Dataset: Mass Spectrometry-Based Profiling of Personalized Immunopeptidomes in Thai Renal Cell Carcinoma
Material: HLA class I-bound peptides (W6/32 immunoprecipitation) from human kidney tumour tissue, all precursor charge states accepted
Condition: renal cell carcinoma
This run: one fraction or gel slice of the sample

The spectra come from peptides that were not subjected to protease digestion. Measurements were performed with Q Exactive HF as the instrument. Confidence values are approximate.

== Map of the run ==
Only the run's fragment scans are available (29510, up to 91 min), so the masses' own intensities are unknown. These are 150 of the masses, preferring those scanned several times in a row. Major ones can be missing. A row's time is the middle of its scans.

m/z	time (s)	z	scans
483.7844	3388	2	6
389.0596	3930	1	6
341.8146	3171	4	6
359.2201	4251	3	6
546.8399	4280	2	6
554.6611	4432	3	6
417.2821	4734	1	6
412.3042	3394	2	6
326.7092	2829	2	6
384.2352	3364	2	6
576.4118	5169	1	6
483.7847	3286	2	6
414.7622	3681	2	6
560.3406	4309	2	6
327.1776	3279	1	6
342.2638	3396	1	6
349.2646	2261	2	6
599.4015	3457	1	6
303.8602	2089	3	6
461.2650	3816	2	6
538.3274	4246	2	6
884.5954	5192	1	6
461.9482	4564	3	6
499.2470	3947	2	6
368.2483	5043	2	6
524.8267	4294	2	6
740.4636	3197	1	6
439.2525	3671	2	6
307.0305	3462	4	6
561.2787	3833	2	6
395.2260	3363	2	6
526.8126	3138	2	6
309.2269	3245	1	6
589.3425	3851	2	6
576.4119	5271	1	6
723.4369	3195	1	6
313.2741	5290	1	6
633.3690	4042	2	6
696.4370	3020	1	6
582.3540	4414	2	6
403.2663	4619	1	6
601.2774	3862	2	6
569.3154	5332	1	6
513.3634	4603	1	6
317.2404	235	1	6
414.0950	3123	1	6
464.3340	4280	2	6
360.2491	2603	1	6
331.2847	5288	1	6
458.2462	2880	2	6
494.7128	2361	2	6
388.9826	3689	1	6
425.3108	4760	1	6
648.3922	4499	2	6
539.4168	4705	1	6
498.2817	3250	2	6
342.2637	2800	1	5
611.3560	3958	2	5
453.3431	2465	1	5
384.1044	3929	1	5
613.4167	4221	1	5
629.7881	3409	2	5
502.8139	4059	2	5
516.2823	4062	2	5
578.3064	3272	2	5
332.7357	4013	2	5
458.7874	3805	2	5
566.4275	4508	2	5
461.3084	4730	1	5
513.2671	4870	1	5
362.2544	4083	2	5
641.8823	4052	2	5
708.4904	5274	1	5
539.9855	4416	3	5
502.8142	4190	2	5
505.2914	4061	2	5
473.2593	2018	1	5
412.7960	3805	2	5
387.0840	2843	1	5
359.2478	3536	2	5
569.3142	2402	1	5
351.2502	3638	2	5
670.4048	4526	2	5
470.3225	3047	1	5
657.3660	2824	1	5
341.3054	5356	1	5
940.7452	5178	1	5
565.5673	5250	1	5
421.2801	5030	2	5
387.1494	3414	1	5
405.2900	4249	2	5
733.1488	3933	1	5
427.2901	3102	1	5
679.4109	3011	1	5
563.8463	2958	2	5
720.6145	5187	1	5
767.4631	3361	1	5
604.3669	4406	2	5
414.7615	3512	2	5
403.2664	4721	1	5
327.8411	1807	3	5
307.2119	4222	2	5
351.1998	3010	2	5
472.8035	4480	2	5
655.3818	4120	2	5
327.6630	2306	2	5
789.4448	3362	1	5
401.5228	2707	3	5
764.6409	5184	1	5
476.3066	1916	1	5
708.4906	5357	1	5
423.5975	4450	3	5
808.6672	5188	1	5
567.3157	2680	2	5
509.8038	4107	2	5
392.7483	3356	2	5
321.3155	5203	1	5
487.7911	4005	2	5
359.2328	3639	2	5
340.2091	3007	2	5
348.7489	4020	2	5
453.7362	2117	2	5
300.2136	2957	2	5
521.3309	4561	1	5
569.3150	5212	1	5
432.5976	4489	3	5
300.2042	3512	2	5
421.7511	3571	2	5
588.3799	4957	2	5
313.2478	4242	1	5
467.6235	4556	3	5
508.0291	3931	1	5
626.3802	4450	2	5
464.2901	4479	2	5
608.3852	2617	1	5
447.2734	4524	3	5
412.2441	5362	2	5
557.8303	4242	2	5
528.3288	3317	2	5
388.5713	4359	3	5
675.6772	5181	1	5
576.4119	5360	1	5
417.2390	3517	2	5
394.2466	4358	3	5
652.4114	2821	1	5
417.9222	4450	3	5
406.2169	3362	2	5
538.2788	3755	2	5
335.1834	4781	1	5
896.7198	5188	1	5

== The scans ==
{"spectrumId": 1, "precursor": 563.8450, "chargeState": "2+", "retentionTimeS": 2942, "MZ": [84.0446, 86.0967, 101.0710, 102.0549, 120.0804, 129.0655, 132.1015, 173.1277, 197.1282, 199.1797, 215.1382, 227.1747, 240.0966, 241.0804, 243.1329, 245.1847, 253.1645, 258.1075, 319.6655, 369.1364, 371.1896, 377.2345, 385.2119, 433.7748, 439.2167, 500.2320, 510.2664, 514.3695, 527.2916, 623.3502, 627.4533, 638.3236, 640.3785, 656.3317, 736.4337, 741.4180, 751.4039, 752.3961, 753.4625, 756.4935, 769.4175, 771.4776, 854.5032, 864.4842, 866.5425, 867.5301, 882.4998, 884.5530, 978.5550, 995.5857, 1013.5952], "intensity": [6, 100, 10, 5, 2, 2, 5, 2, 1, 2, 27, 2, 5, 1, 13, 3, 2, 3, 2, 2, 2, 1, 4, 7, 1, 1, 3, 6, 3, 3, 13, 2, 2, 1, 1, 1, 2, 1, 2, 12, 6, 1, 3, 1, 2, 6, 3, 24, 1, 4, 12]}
Fragment ions:
132.1015 → y1+ +L
245.1847 → y2+ +L
514.3695 → y4+ +RI
627.4533 → y5+ +I
756.4935 → y6+ +E
884.5530 → y7+ +Q
1013.5952 → y8+ +E
243.1329 → b2+ +IE
371.1896 → b3+ +Q
500.2320 → b4+ +E
769.4175 → b6+ +IR
385.2119 → b6++
882.4998 → b7+ +I
995.5857 → b8+ +L
227.1747 → y2-H2O+
866.5425 → y7-H2O+
867.5301 → y7-NH3+
433.7748 → y7-H2O++
751.4039 → b6-H2O+
752.3961 → b6-NH3+
864.4842 → b7-H2O+
978.5550 → b8-NH3+
215.1382 → a2+
741.4180 → a6+
854.5032 → a7+
240.0966 → internal EQ-H2O
258.1075 → internal EQ
527.2916 → internal QEIR
84.0446 → imm E-H2O
86.0967 → imm L/I
101.0710 → imm Q
102.0549 → imm E
Peptide: IEQEIRILL 0.99

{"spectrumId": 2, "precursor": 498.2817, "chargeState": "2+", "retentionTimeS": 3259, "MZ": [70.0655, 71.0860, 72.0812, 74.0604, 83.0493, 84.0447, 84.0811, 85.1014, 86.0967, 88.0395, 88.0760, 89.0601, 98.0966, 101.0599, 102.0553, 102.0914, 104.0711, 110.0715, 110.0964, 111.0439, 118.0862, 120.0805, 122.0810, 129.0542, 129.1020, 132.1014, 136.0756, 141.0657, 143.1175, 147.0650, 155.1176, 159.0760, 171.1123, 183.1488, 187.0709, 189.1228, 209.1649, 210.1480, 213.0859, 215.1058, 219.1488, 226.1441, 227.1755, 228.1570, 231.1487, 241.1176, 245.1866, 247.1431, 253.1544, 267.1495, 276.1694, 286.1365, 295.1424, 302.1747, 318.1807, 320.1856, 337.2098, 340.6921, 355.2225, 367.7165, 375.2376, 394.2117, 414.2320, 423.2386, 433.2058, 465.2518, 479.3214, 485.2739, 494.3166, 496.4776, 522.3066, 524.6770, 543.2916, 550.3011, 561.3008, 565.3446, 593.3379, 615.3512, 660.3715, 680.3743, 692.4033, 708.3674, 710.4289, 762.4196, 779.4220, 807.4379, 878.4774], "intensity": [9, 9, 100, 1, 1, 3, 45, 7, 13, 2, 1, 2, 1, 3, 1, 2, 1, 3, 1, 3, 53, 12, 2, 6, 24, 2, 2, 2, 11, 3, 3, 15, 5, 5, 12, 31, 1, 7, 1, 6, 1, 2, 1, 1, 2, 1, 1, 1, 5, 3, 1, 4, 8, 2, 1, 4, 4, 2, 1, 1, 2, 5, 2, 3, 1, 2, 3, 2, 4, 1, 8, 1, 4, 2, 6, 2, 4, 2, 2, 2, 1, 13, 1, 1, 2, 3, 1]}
Fragment ions:
118.0862 → y1+ +V
189.1228 → y2+ +A
710.4289 → y6+
187.0709 → b2+ +DA
286.1365 → b3+ +V
414.2320 → b4+ +K
561.3008 → b5+ +F
708.3674 → b6+ +F
807.4379 → b7+ +V
878.4774 → b8+ +A
171.1123 → y2-H2O+
543.2916 → b5-H2O+
88.0395 → a1+
159.0760 → a2+
680.3743 → a6+
219.1488 → internal FV-CO
247.1431 → internal FV
267.1495 → internal FF-CO
276.1694 → internal KF
295.1424 → internal FF
318.1807 → internal FVA
375.2376 → internal VKF
394.2117 → internal FFV
423.2386 → internal KFF
465.2518 → internal FFVA
522.3066 → internal VKFF
72.0812 → imm V
84.0811 → imm K-NH3
120.0805 → imm F
Peptide: DAVKFFVAV 0.99

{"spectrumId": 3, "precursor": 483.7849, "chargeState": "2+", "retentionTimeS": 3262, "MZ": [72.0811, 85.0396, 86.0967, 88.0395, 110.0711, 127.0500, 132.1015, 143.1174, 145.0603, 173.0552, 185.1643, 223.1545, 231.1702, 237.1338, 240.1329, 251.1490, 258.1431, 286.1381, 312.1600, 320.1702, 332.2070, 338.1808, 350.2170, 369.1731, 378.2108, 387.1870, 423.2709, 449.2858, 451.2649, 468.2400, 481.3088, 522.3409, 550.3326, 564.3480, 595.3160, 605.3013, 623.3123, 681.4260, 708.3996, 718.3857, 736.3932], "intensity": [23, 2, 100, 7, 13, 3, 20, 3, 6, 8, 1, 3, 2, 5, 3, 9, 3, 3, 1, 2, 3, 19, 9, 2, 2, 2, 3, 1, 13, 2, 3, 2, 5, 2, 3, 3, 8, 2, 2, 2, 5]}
Fragment ions:
132.1015 → y1+ +I
231.1702 → y2+ +V
481.3088 → y4+ +HL
681.4260 → y6+ +TV
173.0552 → b2+ +DG
286.1381 → b3+ +L
387.1870 → b4+ +T
623.3123 → b6+ +VH
312.1600 → b6++
736.3932 → b7+ +L
332.2070 → y6-H2O++
369.1731 → b4-H2O+
468.2400 → b5-H2O+
605.3013 → b6-H2O+
718.3857 → b7-H2O+
88.0395 → a1+
145.0603 → a2+
258.1431 → a3+
595.3160 → a6+
708.3996 → a7+
223.1545 → internal HL-CO
237.1338 → internal VH
251.1490 → internal HL
320.1702 → internal TVH-H2O
338.1808 → internal TVH
350.2170 → internal VHL
449.2858 → internal VHLV
451.2649 → internal LTVH
72.0811 → imm V
86.0967 → imm L/I
110.0711 → imm H
Peptide: DGLTVHLVI 0.99

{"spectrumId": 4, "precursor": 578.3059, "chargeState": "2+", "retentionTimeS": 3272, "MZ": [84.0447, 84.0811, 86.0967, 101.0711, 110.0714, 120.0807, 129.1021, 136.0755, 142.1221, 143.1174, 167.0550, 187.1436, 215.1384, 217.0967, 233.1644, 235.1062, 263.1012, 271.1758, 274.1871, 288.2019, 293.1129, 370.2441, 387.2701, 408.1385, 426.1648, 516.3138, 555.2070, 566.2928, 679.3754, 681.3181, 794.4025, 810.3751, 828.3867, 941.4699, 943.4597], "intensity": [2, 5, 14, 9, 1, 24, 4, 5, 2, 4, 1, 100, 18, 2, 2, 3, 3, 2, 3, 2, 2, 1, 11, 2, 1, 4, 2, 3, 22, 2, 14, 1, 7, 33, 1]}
Fragment ions:
288.2019 → y2+ +RL
387.2701 → y3+ +V
516.3138 → y4+ +E
679.3754 → y5+ +Y
794.4025 → y6+ +D
941.4699 → y7+ +F
215.1384 → b2+ +TL
271.1758 → y2-NH3+
370.2441 → y3-NH3+
187.1436 → a2+
235.1062 → internal FD-CO
263.1012 → internal FD
293.1129 → internal YE
408.1385 → internal DYE
426.1648 → internal FDY
555.2070 → internal FDYE
84.0447 → imm E-H2O
86.0967 → imm L/I
120.0807 → imm F
136.0755 → imm Y
Peptide: TLFDYEVRL 0.99

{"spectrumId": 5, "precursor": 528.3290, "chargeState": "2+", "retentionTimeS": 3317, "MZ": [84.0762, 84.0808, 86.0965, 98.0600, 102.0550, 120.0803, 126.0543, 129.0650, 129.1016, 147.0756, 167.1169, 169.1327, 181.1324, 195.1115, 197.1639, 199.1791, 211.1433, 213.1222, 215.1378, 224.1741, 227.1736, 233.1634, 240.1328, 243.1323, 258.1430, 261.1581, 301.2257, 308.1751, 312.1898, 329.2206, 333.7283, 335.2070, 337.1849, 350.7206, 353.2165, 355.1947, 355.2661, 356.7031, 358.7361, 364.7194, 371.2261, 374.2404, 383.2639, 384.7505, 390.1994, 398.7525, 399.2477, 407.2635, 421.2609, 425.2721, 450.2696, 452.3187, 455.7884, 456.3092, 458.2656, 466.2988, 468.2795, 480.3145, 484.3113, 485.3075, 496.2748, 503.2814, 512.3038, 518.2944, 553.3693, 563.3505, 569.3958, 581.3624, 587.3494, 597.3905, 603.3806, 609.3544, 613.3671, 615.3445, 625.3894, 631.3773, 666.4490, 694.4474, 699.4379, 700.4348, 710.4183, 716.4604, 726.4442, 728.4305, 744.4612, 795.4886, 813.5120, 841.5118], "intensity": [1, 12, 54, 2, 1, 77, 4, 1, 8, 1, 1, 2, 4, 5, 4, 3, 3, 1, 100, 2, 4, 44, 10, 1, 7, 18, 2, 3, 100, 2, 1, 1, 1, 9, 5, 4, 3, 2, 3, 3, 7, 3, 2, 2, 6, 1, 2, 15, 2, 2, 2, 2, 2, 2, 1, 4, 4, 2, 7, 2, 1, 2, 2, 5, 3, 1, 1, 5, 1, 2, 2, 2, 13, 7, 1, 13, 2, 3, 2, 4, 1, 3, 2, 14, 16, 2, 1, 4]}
Fragment ions:
215.1378 → y2+ +PV
312.1898 → y3+ +P
425.2721 → y4+ +L
666.4490 → y6+ +KL
333.7283 → y6++
795.4886 → y7+ +E
261.1581 → b2+ +FL
390.1994 → b3+ +E
518.2944 → b4+ +K
631.3773 → b5+ +L
744.4612 → b6+ +L
841.5118 → b7+ +P
421.2609 → b7++
407.2635 → y4-H2O+
613.3671 → b5-H2O+
726.4442 → b6-H2O+
233.1634 → a2+
603.3806 → a5+
167.1169 → internal PP-CO
195.1115 → internal PP
199.1791 → internal LL-CO
211.1433 → internal LP
227.1736 → internal LL
240.1328 → internal EK-H2O
243.1323 → internal LE
258.1430 → internal EK
353.2165 → internal LEK-H2O
355.2661 → internal KLL
371.2261 → internal LEK
452.3187 → internal KLLP
484.3113 → internal LEKL
84.0808 → imm K-NH3
86.0965 → imm L/I
102.0550 → imm E
120.0803 → imm F
Peptide: FLEKLLPPV 0.99

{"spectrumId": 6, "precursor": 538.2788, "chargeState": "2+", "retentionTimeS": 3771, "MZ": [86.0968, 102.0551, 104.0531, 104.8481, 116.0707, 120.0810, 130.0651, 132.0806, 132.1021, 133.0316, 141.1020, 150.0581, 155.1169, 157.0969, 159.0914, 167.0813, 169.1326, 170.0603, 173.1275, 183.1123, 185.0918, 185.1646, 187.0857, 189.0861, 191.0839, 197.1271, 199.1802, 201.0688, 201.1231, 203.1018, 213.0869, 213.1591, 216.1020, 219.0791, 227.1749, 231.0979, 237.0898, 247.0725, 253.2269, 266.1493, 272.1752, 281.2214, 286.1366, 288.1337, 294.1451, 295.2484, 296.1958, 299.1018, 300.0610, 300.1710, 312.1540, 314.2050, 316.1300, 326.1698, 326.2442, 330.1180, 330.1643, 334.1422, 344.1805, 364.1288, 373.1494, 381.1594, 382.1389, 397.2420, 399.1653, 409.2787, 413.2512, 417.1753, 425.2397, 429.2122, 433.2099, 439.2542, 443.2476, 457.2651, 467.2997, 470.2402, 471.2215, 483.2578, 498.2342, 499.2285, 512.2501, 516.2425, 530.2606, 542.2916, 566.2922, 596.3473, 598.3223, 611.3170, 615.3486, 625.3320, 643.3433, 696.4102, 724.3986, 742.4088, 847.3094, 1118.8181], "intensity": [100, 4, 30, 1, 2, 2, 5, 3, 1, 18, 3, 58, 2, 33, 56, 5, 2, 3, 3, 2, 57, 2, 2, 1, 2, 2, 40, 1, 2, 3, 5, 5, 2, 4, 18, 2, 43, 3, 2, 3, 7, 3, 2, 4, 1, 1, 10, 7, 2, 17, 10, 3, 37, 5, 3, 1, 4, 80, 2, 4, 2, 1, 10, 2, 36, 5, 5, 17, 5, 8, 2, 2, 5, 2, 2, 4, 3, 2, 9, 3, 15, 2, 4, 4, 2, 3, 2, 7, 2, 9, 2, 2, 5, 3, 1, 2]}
Fragment ions:
150.0581 → y1+ +M
237.0898 → y2+ +S
334.1422 → y3+ +P
433.2099 → y4+ +V
227.1749 → b2+ +IL
413.2512 → b3+ +W
542.2916 → b4+ +E
643.3433 → b5+ +T
742.4088 → b6+ +V
219.0791 → y2-H2O+
316.1300 → y3-H2O+
516.2425 → y5-H2O+
625.3320 → b5-H2O+
724.3986 → b6-H2O+
199.1802 → a2+
615.3486 → a5+
157.0969 → internal PS-CO
167.0813 → internal PS-H2O
169.1326 → internal VP-CO
173.1275 → internal TV-CO
183.1123 → internal TV-H2O
185.0918 → internal PS
197.1271 → internal VP
201.1231 → internal TV
203.1018 → internal ET-CO
213.0869 → internal ET-H2O
231.0979 → internal ET
272.1752 → internal LW-CO
300.1710 → internal LW
312.1540 → internal ETV-H2O
330.1643 → internal ETV
399.1653 → internal WET-H2O
417.1753 → internal WET
429.2122 → internal LWE
530.2606 → internal LWET
86.0968 → imm L/I
102.0551 → imm E
104.0531 → imm M
159.0914 → imm W
Peptide: ILWETVPSM 0.99

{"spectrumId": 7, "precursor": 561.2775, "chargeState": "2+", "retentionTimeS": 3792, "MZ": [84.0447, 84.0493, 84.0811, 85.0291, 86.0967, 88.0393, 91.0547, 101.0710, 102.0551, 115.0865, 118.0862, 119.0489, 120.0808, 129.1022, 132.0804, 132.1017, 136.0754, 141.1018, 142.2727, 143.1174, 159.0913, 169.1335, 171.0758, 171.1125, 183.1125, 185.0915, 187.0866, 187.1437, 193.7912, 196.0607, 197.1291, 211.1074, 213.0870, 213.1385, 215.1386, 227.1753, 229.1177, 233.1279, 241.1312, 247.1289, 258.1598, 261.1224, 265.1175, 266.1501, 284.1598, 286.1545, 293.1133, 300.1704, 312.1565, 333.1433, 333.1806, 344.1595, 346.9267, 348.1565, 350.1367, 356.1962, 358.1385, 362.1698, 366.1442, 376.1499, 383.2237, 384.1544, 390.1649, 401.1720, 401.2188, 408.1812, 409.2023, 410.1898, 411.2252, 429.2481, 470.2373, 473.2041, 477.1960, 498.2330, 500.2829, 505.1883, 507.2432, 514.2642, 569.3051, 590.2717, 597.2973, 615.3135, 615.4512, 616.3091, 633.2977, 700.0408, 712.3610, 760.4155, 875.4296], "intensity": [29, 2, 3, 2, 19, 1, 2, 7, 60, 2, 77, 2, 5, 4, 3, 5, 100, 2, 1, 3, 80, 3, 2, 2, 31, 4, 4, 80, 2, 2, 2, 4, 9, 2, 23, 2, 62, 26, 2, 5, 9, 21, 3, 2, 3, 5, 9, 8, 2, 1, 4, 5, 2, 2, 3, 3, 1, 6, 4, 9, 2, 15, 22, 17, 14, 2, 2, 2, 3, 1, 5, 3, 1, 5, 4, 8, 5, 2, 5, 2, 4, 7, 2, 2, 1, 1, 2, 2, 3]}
Fragment ions:
118.0862 → y1+ +V
247.1289 → y2+ +E
410.1898 → y3+ +Y
507.2432 → y4+ +P
215.1386 → b2+ +TL
401.2188 → b3+ +W
500.2829 → b4+ +V
615.3135 → b5+ +D
712.3610 → b6+ +P
875.4296 → b7+ +Y
229.1177 → y2-H2O+
197.1291 → b2-H2O+
597.2973 → b5-H2O+
187.1437 → a2+
185.0915 → internal DP-CO
213.0870 → internal DP
233.1279 → internal PY-CO
258.1598 → internal WV-CO
261.1224 → internal PY
265.1175 → internal YE-CO
286.1545 → internal WV
293.1133 → internal YE
300.1704 → internal LW
312.1565 → internal VDP
376.1499 → internal DPY
390.1649 → internal PYE
498.2330 → internal WVDP
514.2642 → internal LWVD
84.0447 → imm E-H2O
86.0967 → imm L/I
88.0393 → imm D
102.0551 → imm E
136.0754 → imm Y
159.0913 → imm W
Peptide: TLWVDPYEV 0.99

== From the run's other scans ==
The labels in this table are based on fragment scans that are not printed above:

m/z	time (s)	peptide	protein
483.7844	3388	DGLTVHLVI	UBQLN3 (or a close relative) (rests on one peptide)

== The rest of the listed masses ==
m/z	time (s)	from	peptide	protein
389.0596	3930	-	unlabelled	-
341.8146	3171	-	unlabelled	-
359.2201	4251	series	probably a PEG-type polymer or detergent, one of a series with steps of C2H4O	-
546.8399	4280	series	probably a PEG-type polymer or detergent, one of a series with steps of C2H4O	-
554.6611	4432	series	probably a PEG-type polymer or detergent, one of a series with steps of C2H4O	-
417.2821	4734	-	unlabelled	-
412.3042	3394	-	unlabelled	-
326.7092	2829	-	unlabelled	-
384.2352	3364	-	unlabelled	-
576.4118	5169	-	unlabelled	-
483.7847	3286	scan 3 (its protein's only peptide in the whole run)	DGLTVHLVI	UBQLN3 (or a close relative) (rests on one peptide)
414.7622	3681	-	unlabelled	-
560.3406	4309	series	probably a PEG-type polymer or detergent, one of a series with steps of C2H4O	-
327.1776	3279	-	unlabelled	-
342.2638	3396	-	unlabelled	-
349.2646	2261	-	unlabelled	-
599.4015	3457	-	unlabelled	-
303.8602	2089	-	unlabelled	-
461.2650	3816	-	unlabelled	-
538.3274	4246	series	probably a PEG-type polymer or detergent, one of a series with steps of C2H4O	-
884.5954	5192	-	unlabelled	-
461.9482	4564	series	probably a PEG-type polymer or detergent, one of a series with steps of C2H4O	-
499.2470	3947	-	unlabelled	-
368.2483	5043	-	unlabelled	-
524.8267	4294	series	probably a PEG-type polymer or detergent, one of a series with steps of C2H4O	-
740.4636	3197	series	probably a PEG-type polymer or detergent, one of a series with steps of C2H4O	-
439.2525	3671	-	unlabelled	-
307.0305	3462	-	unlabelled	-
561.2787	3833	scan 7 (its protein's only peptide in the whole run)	TLWVDPYEV	BTG1 (or a close relative) (rests on one peptide)
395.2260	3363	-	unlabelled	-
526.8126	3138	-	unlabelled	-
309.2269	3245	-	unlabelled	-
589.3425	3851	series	probably a PEG-type polymer or detergent, one of a series with steps of C2H4O	-
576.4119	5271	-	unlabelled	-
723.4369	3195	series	probably a PEG-type polymer or detergent, one of a series with steps of C2H4O	-
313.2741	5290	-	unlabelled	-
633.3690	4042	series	probably a PEG-type polymer or detergent, one of a series with steps of C2H4O	-
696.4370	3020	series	probably a PEG-type polymer or detergent, one of a series with steps of C2H4O	-
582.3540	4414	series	probably a PEG-type polymer or detergent, one of a series with steps of C2H4O	-
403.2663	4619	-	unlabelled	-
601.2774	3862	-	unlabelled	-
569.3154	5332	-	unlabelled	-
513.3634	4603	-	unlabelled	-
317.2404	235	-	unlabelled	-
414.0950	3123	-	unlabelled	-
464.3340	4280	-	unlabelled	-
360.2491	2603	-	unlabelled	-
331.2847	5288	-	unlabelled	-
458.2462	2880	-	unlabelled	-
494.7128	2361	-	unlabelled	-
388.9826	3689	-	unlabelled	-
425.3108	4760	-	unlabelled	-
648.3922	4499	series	probably a PEG-type polymer or detergent, one of a series with steps of C2H4O	-
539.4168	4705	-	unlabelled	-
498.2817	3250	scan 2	DAVKFFVAV	SPAG9
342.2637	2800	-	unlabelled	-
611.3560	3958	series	probably a PEG-type polymer or detergent, one of a series with steps of C2H4O	-
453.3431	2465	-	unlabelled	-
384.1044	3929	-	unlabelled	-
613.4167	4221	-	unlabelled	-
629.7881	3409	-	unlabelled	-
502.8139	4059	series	probably a PEG-type polymer or detergent, one of a series with steps of C2H4O	-
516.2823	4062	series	probably a PEG-type polymer or detergent, one of a series with steps of C2H4O	-
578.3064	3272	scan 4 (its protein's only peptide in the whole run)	TLFDYEVRL	UHRF1 (rests on one peptide)
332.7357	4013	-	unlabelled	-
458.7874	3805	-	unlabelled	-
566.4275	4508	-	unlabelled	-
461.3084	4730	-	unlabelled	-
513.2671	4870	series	probably a PEG-type polymer or detergent, one of a series with steps of C2H4O	-
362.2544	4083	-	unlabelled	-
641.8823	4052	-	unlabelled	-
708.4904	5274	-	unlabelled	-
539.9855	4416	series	probably a PEG-type polymer or detergent, one of a series with steps of C2H4O	-
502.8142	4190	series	probably a PEG-type polymer or detergent, one of a series with steps of C2H4O	-
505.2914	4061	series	probably a PEG-type polymer or detergent, one of a series with steps of C2H4O	-
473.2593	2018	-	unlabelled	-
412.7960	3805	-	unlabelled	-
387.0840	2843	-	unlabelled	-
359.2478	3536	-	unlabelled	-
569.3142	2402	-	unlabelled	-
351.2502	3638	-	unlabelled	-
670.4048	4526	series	probably a PEG-type polymer or detergent, one of a series with steps of C2H4O	-
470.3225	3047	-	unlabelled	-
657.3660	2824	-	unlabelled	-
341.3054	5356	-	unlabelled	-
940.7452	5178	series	probably a PEG-type polymer or detergent, one of a series with steps of C2H4O	-
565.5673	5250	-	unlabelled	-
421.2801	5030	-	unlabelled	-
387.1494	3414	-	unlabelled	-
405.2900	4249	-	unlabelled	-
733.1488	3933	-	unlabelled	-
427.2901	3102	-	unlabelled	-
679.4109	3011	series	probably a PEG-type polymer or detergent, one of a series with steps of C2H4O	-
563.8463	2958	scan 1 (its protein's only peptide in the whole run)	IEQEIRILL	YME1L1 (rests on one peptide)
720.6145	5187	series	probably a PEG-type polymer or detergent, one of a series with steps of C2H4O	-
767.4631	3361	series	probably a PEG-type polymer or detergent, one of a series with steps of C2H4O	-
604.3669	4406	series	probably a PEG-type polymer or detergent, one of a series with steps of C2H4O	-
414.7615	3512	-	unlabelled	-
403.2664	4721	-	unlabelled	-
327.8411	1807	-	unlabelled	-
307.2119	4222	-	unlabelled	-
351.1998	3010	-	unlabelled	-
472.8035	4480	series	probably a PEG-type polymer or detergent, one of a series with steps of C2H4O	-
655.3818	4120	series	probably a PEG-type polymer or detergent, one of a series with steps of C2H4O	-
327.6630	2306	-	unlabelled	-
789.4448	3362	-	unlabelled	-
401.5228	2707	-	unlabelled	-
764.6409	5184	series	probably a PEG-type polymer or detergent, one of a series with steps of C2H4O	-
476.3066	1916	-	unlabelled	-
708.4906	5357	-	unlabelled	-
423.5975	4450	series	probably a PEG-type polymer or detergent, one of a series with steps of C2H4O	-
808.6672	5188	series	probably a PEG-type polymer or detergent, one of a series with steps of C2H4O	-
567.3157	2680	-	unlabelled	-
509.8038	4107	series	probably a PEG-type polymer or detergent, one of a series with steps of C2H4O	-
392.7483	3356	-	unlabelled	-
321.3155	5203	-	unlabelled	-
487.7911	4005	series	probably a PEG-type polymer or detergent, one of a series with steps of C2H4O	-
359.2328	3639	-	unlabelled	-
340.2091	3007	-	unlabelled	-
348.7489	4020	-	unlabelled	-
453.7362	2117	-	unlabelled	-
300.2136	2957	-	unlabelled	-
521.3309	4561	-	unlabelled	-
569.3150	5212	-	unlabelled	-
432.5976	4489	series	probably a PEG-type polymer or detergent, one of a series with steps of C2H4O	-
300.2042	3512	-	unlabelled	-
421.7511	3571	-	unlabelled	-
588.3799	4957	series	probably a PEG-type polymer or detergent, one of a series with steps of C2H4O	-
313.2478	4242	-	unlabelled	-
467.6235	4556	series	probably a PEG-type polymer or detergent, one of a series with steps of C2H4O	-
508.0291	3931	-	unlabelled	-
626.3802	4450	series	probably a PEG-type polymer or detergent, one of a series with steps of C2H4O	-
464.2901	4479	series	probably a PEG-type polymer or detergent, one of a series with steps of C2H4O	-
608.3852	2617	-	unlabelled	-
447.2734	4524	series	probably a PEG-type polymer or detergent, one of a series with steps of C2H4O	-
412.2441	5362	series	probably a PEG-type polymer or detergent, one of a series with steps of C2H4O	-
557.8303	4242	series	probably a PEG-type polymer or detergent, one of a series with steps of C2H4O	-
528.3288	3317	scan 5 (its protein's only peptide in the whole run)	FLEKLLPPV	LYPLA2 (rests on one peptide)
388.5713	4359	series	probably a PEG-type polymer or detergent, one of a series with steps of C2H4O	-
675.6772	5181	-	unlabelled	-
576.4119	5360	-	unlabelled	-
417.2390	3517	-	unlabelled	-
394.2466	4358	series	probably a PEG-type polymer or detergent, one of a series with steps of C2H4O	-
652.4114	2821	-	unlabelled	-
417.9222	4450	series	probably a PEG-type polymer or detergent, one of a series with steps of C2H4O	-
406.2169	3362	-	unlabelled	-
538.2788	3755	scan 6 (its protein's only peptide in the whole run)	ILWETVPSM	FNDC3B (rests on one peptide)
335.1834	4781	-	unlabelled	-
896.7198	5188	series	probably a PEG-type polymer or detergent, one of a series with steps of C2H4O	-

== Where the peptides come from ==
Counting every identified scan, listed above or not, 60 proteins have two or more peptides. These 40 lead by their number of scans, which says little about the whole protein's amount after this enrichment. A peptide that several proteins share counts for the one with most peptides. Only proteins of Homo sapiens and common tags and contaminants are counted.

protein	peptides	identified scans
Keratin, type I cytoskeletal 18 (KRT18, P05783)	3	40
Nesprin-2 (SYNE2, Q8WXH0)	4	10
Lysine-specific demethylase 5B (KDM5B, Q9UGL1)	2	9
ATP-dependent RNA helicase DHX15 (DHX15, O43143)	4	7
C-Jun-amino-terminal kinase-interacting protein 4 (SPAG9, O60271)	2	7
Histone H2B type 1-D (H2BC5, P58876) (or a close relative)	3	6
Amine oxidase [flavin-containing] B (MAOB, P27338)	2	6
NFX1-type zinc finger-containing protein 1 (ZNFX1, Q9P2E3)	3	5
Low-density lipoprotein receptor-related protein 8 (LRP8, Q14114) (or a close relative)	2	5
Stalled ribosome sensor GCN1 (GCN1, Q92616)	2	5
Spectrin beta chain, non-erythrocytic 1 (SPTBN1, Q01082)	2	5
E3 ubiquitin-protein ligase UBR4 (UBR4, Q5T4S7)	2	5
Ras GTPase-activating-like protein IQGAP1 (IQGAP1, P46940)	2	5
Annexin A1 (ANXA1, P04083)	2	5
Translocon-associated protein subunit alpha (SSR1, P43307)	2	5
Acidic leucine-rich nuclear phosphoprotein 32 family member A (ANP32A, P39687)	2	4
Ran-binding protein 6 (RANBP6, O60518)	2	4
TBC1 domain family member 9B (TBC1D9B, Q66K14)	2	4
Serine/threonine-protein phosphatase 2A 65 kDa regulatory subunit A alpha isoform (PPP2R1A, P30153) (or a close relative)	2	4
Tyrosine-protein kinase JAK1 (JAK1, P23458)	2	4
COUP transcription factor 2 (NR2F2, P24468) (or a close relative)	2	4
Programmed cell death 6-interacting protein (PDCD6IP, Q8WUM4)	3	3
Exonuclease 3'-5' domain-containing protein 2 (EXD2, Q9NVH0)	2	3
Proteasome adapter and scaffold protein ECM29 (ECPAS, Q5VYK3)	2	3
Paraneoplastic antigen Ma1 (PNMA1, Q8ND90)	2	3
Ubiquitin-conjugating enzyme E2 Q1 (UBE2Q1, Q7Z7E8)	2	3
Elongation factor 1-alpha 1 (EEF1A1, P68104) (or a close relative)	2	3
Nucleolar pre-ribosomal-associated protein 1 (URB1, O60287)	2	3
UDP-N-acetylglucosamine--peptide N-acetylglucosaminyltransferase 110 kDa subunit (OGT, O15294)	2	3
Hemoglobin subunit alpha (HBA1, P69905)	2	3
Moesin (MSN, P26038)	2	3
Serine/threonine-protein kinase tousled-like 2 (TLK2, Q86UE8)	2	3
Dynein axonemal heavy chain 11 (DNAH11, Q96DT5)	2	3
Nesprin-1 (SYNE1, Q8NF91)	2	3
Coatomer subunit alpha (COPA, P53621)	2	3
Fumarylacetoacetase (FAH, P16930)	2	3
Vigilin (HDLBP, Q00341)	2	3
Carnitine O-palmitoyltransferase 1, liver isoform (CPT1A, P50416)	2	3
Ubiquitin carboxyl-terminal hydrolase 11 (USP11, P51784)	2	3
RNA helicase aquarius (AQR, O60306)	2	3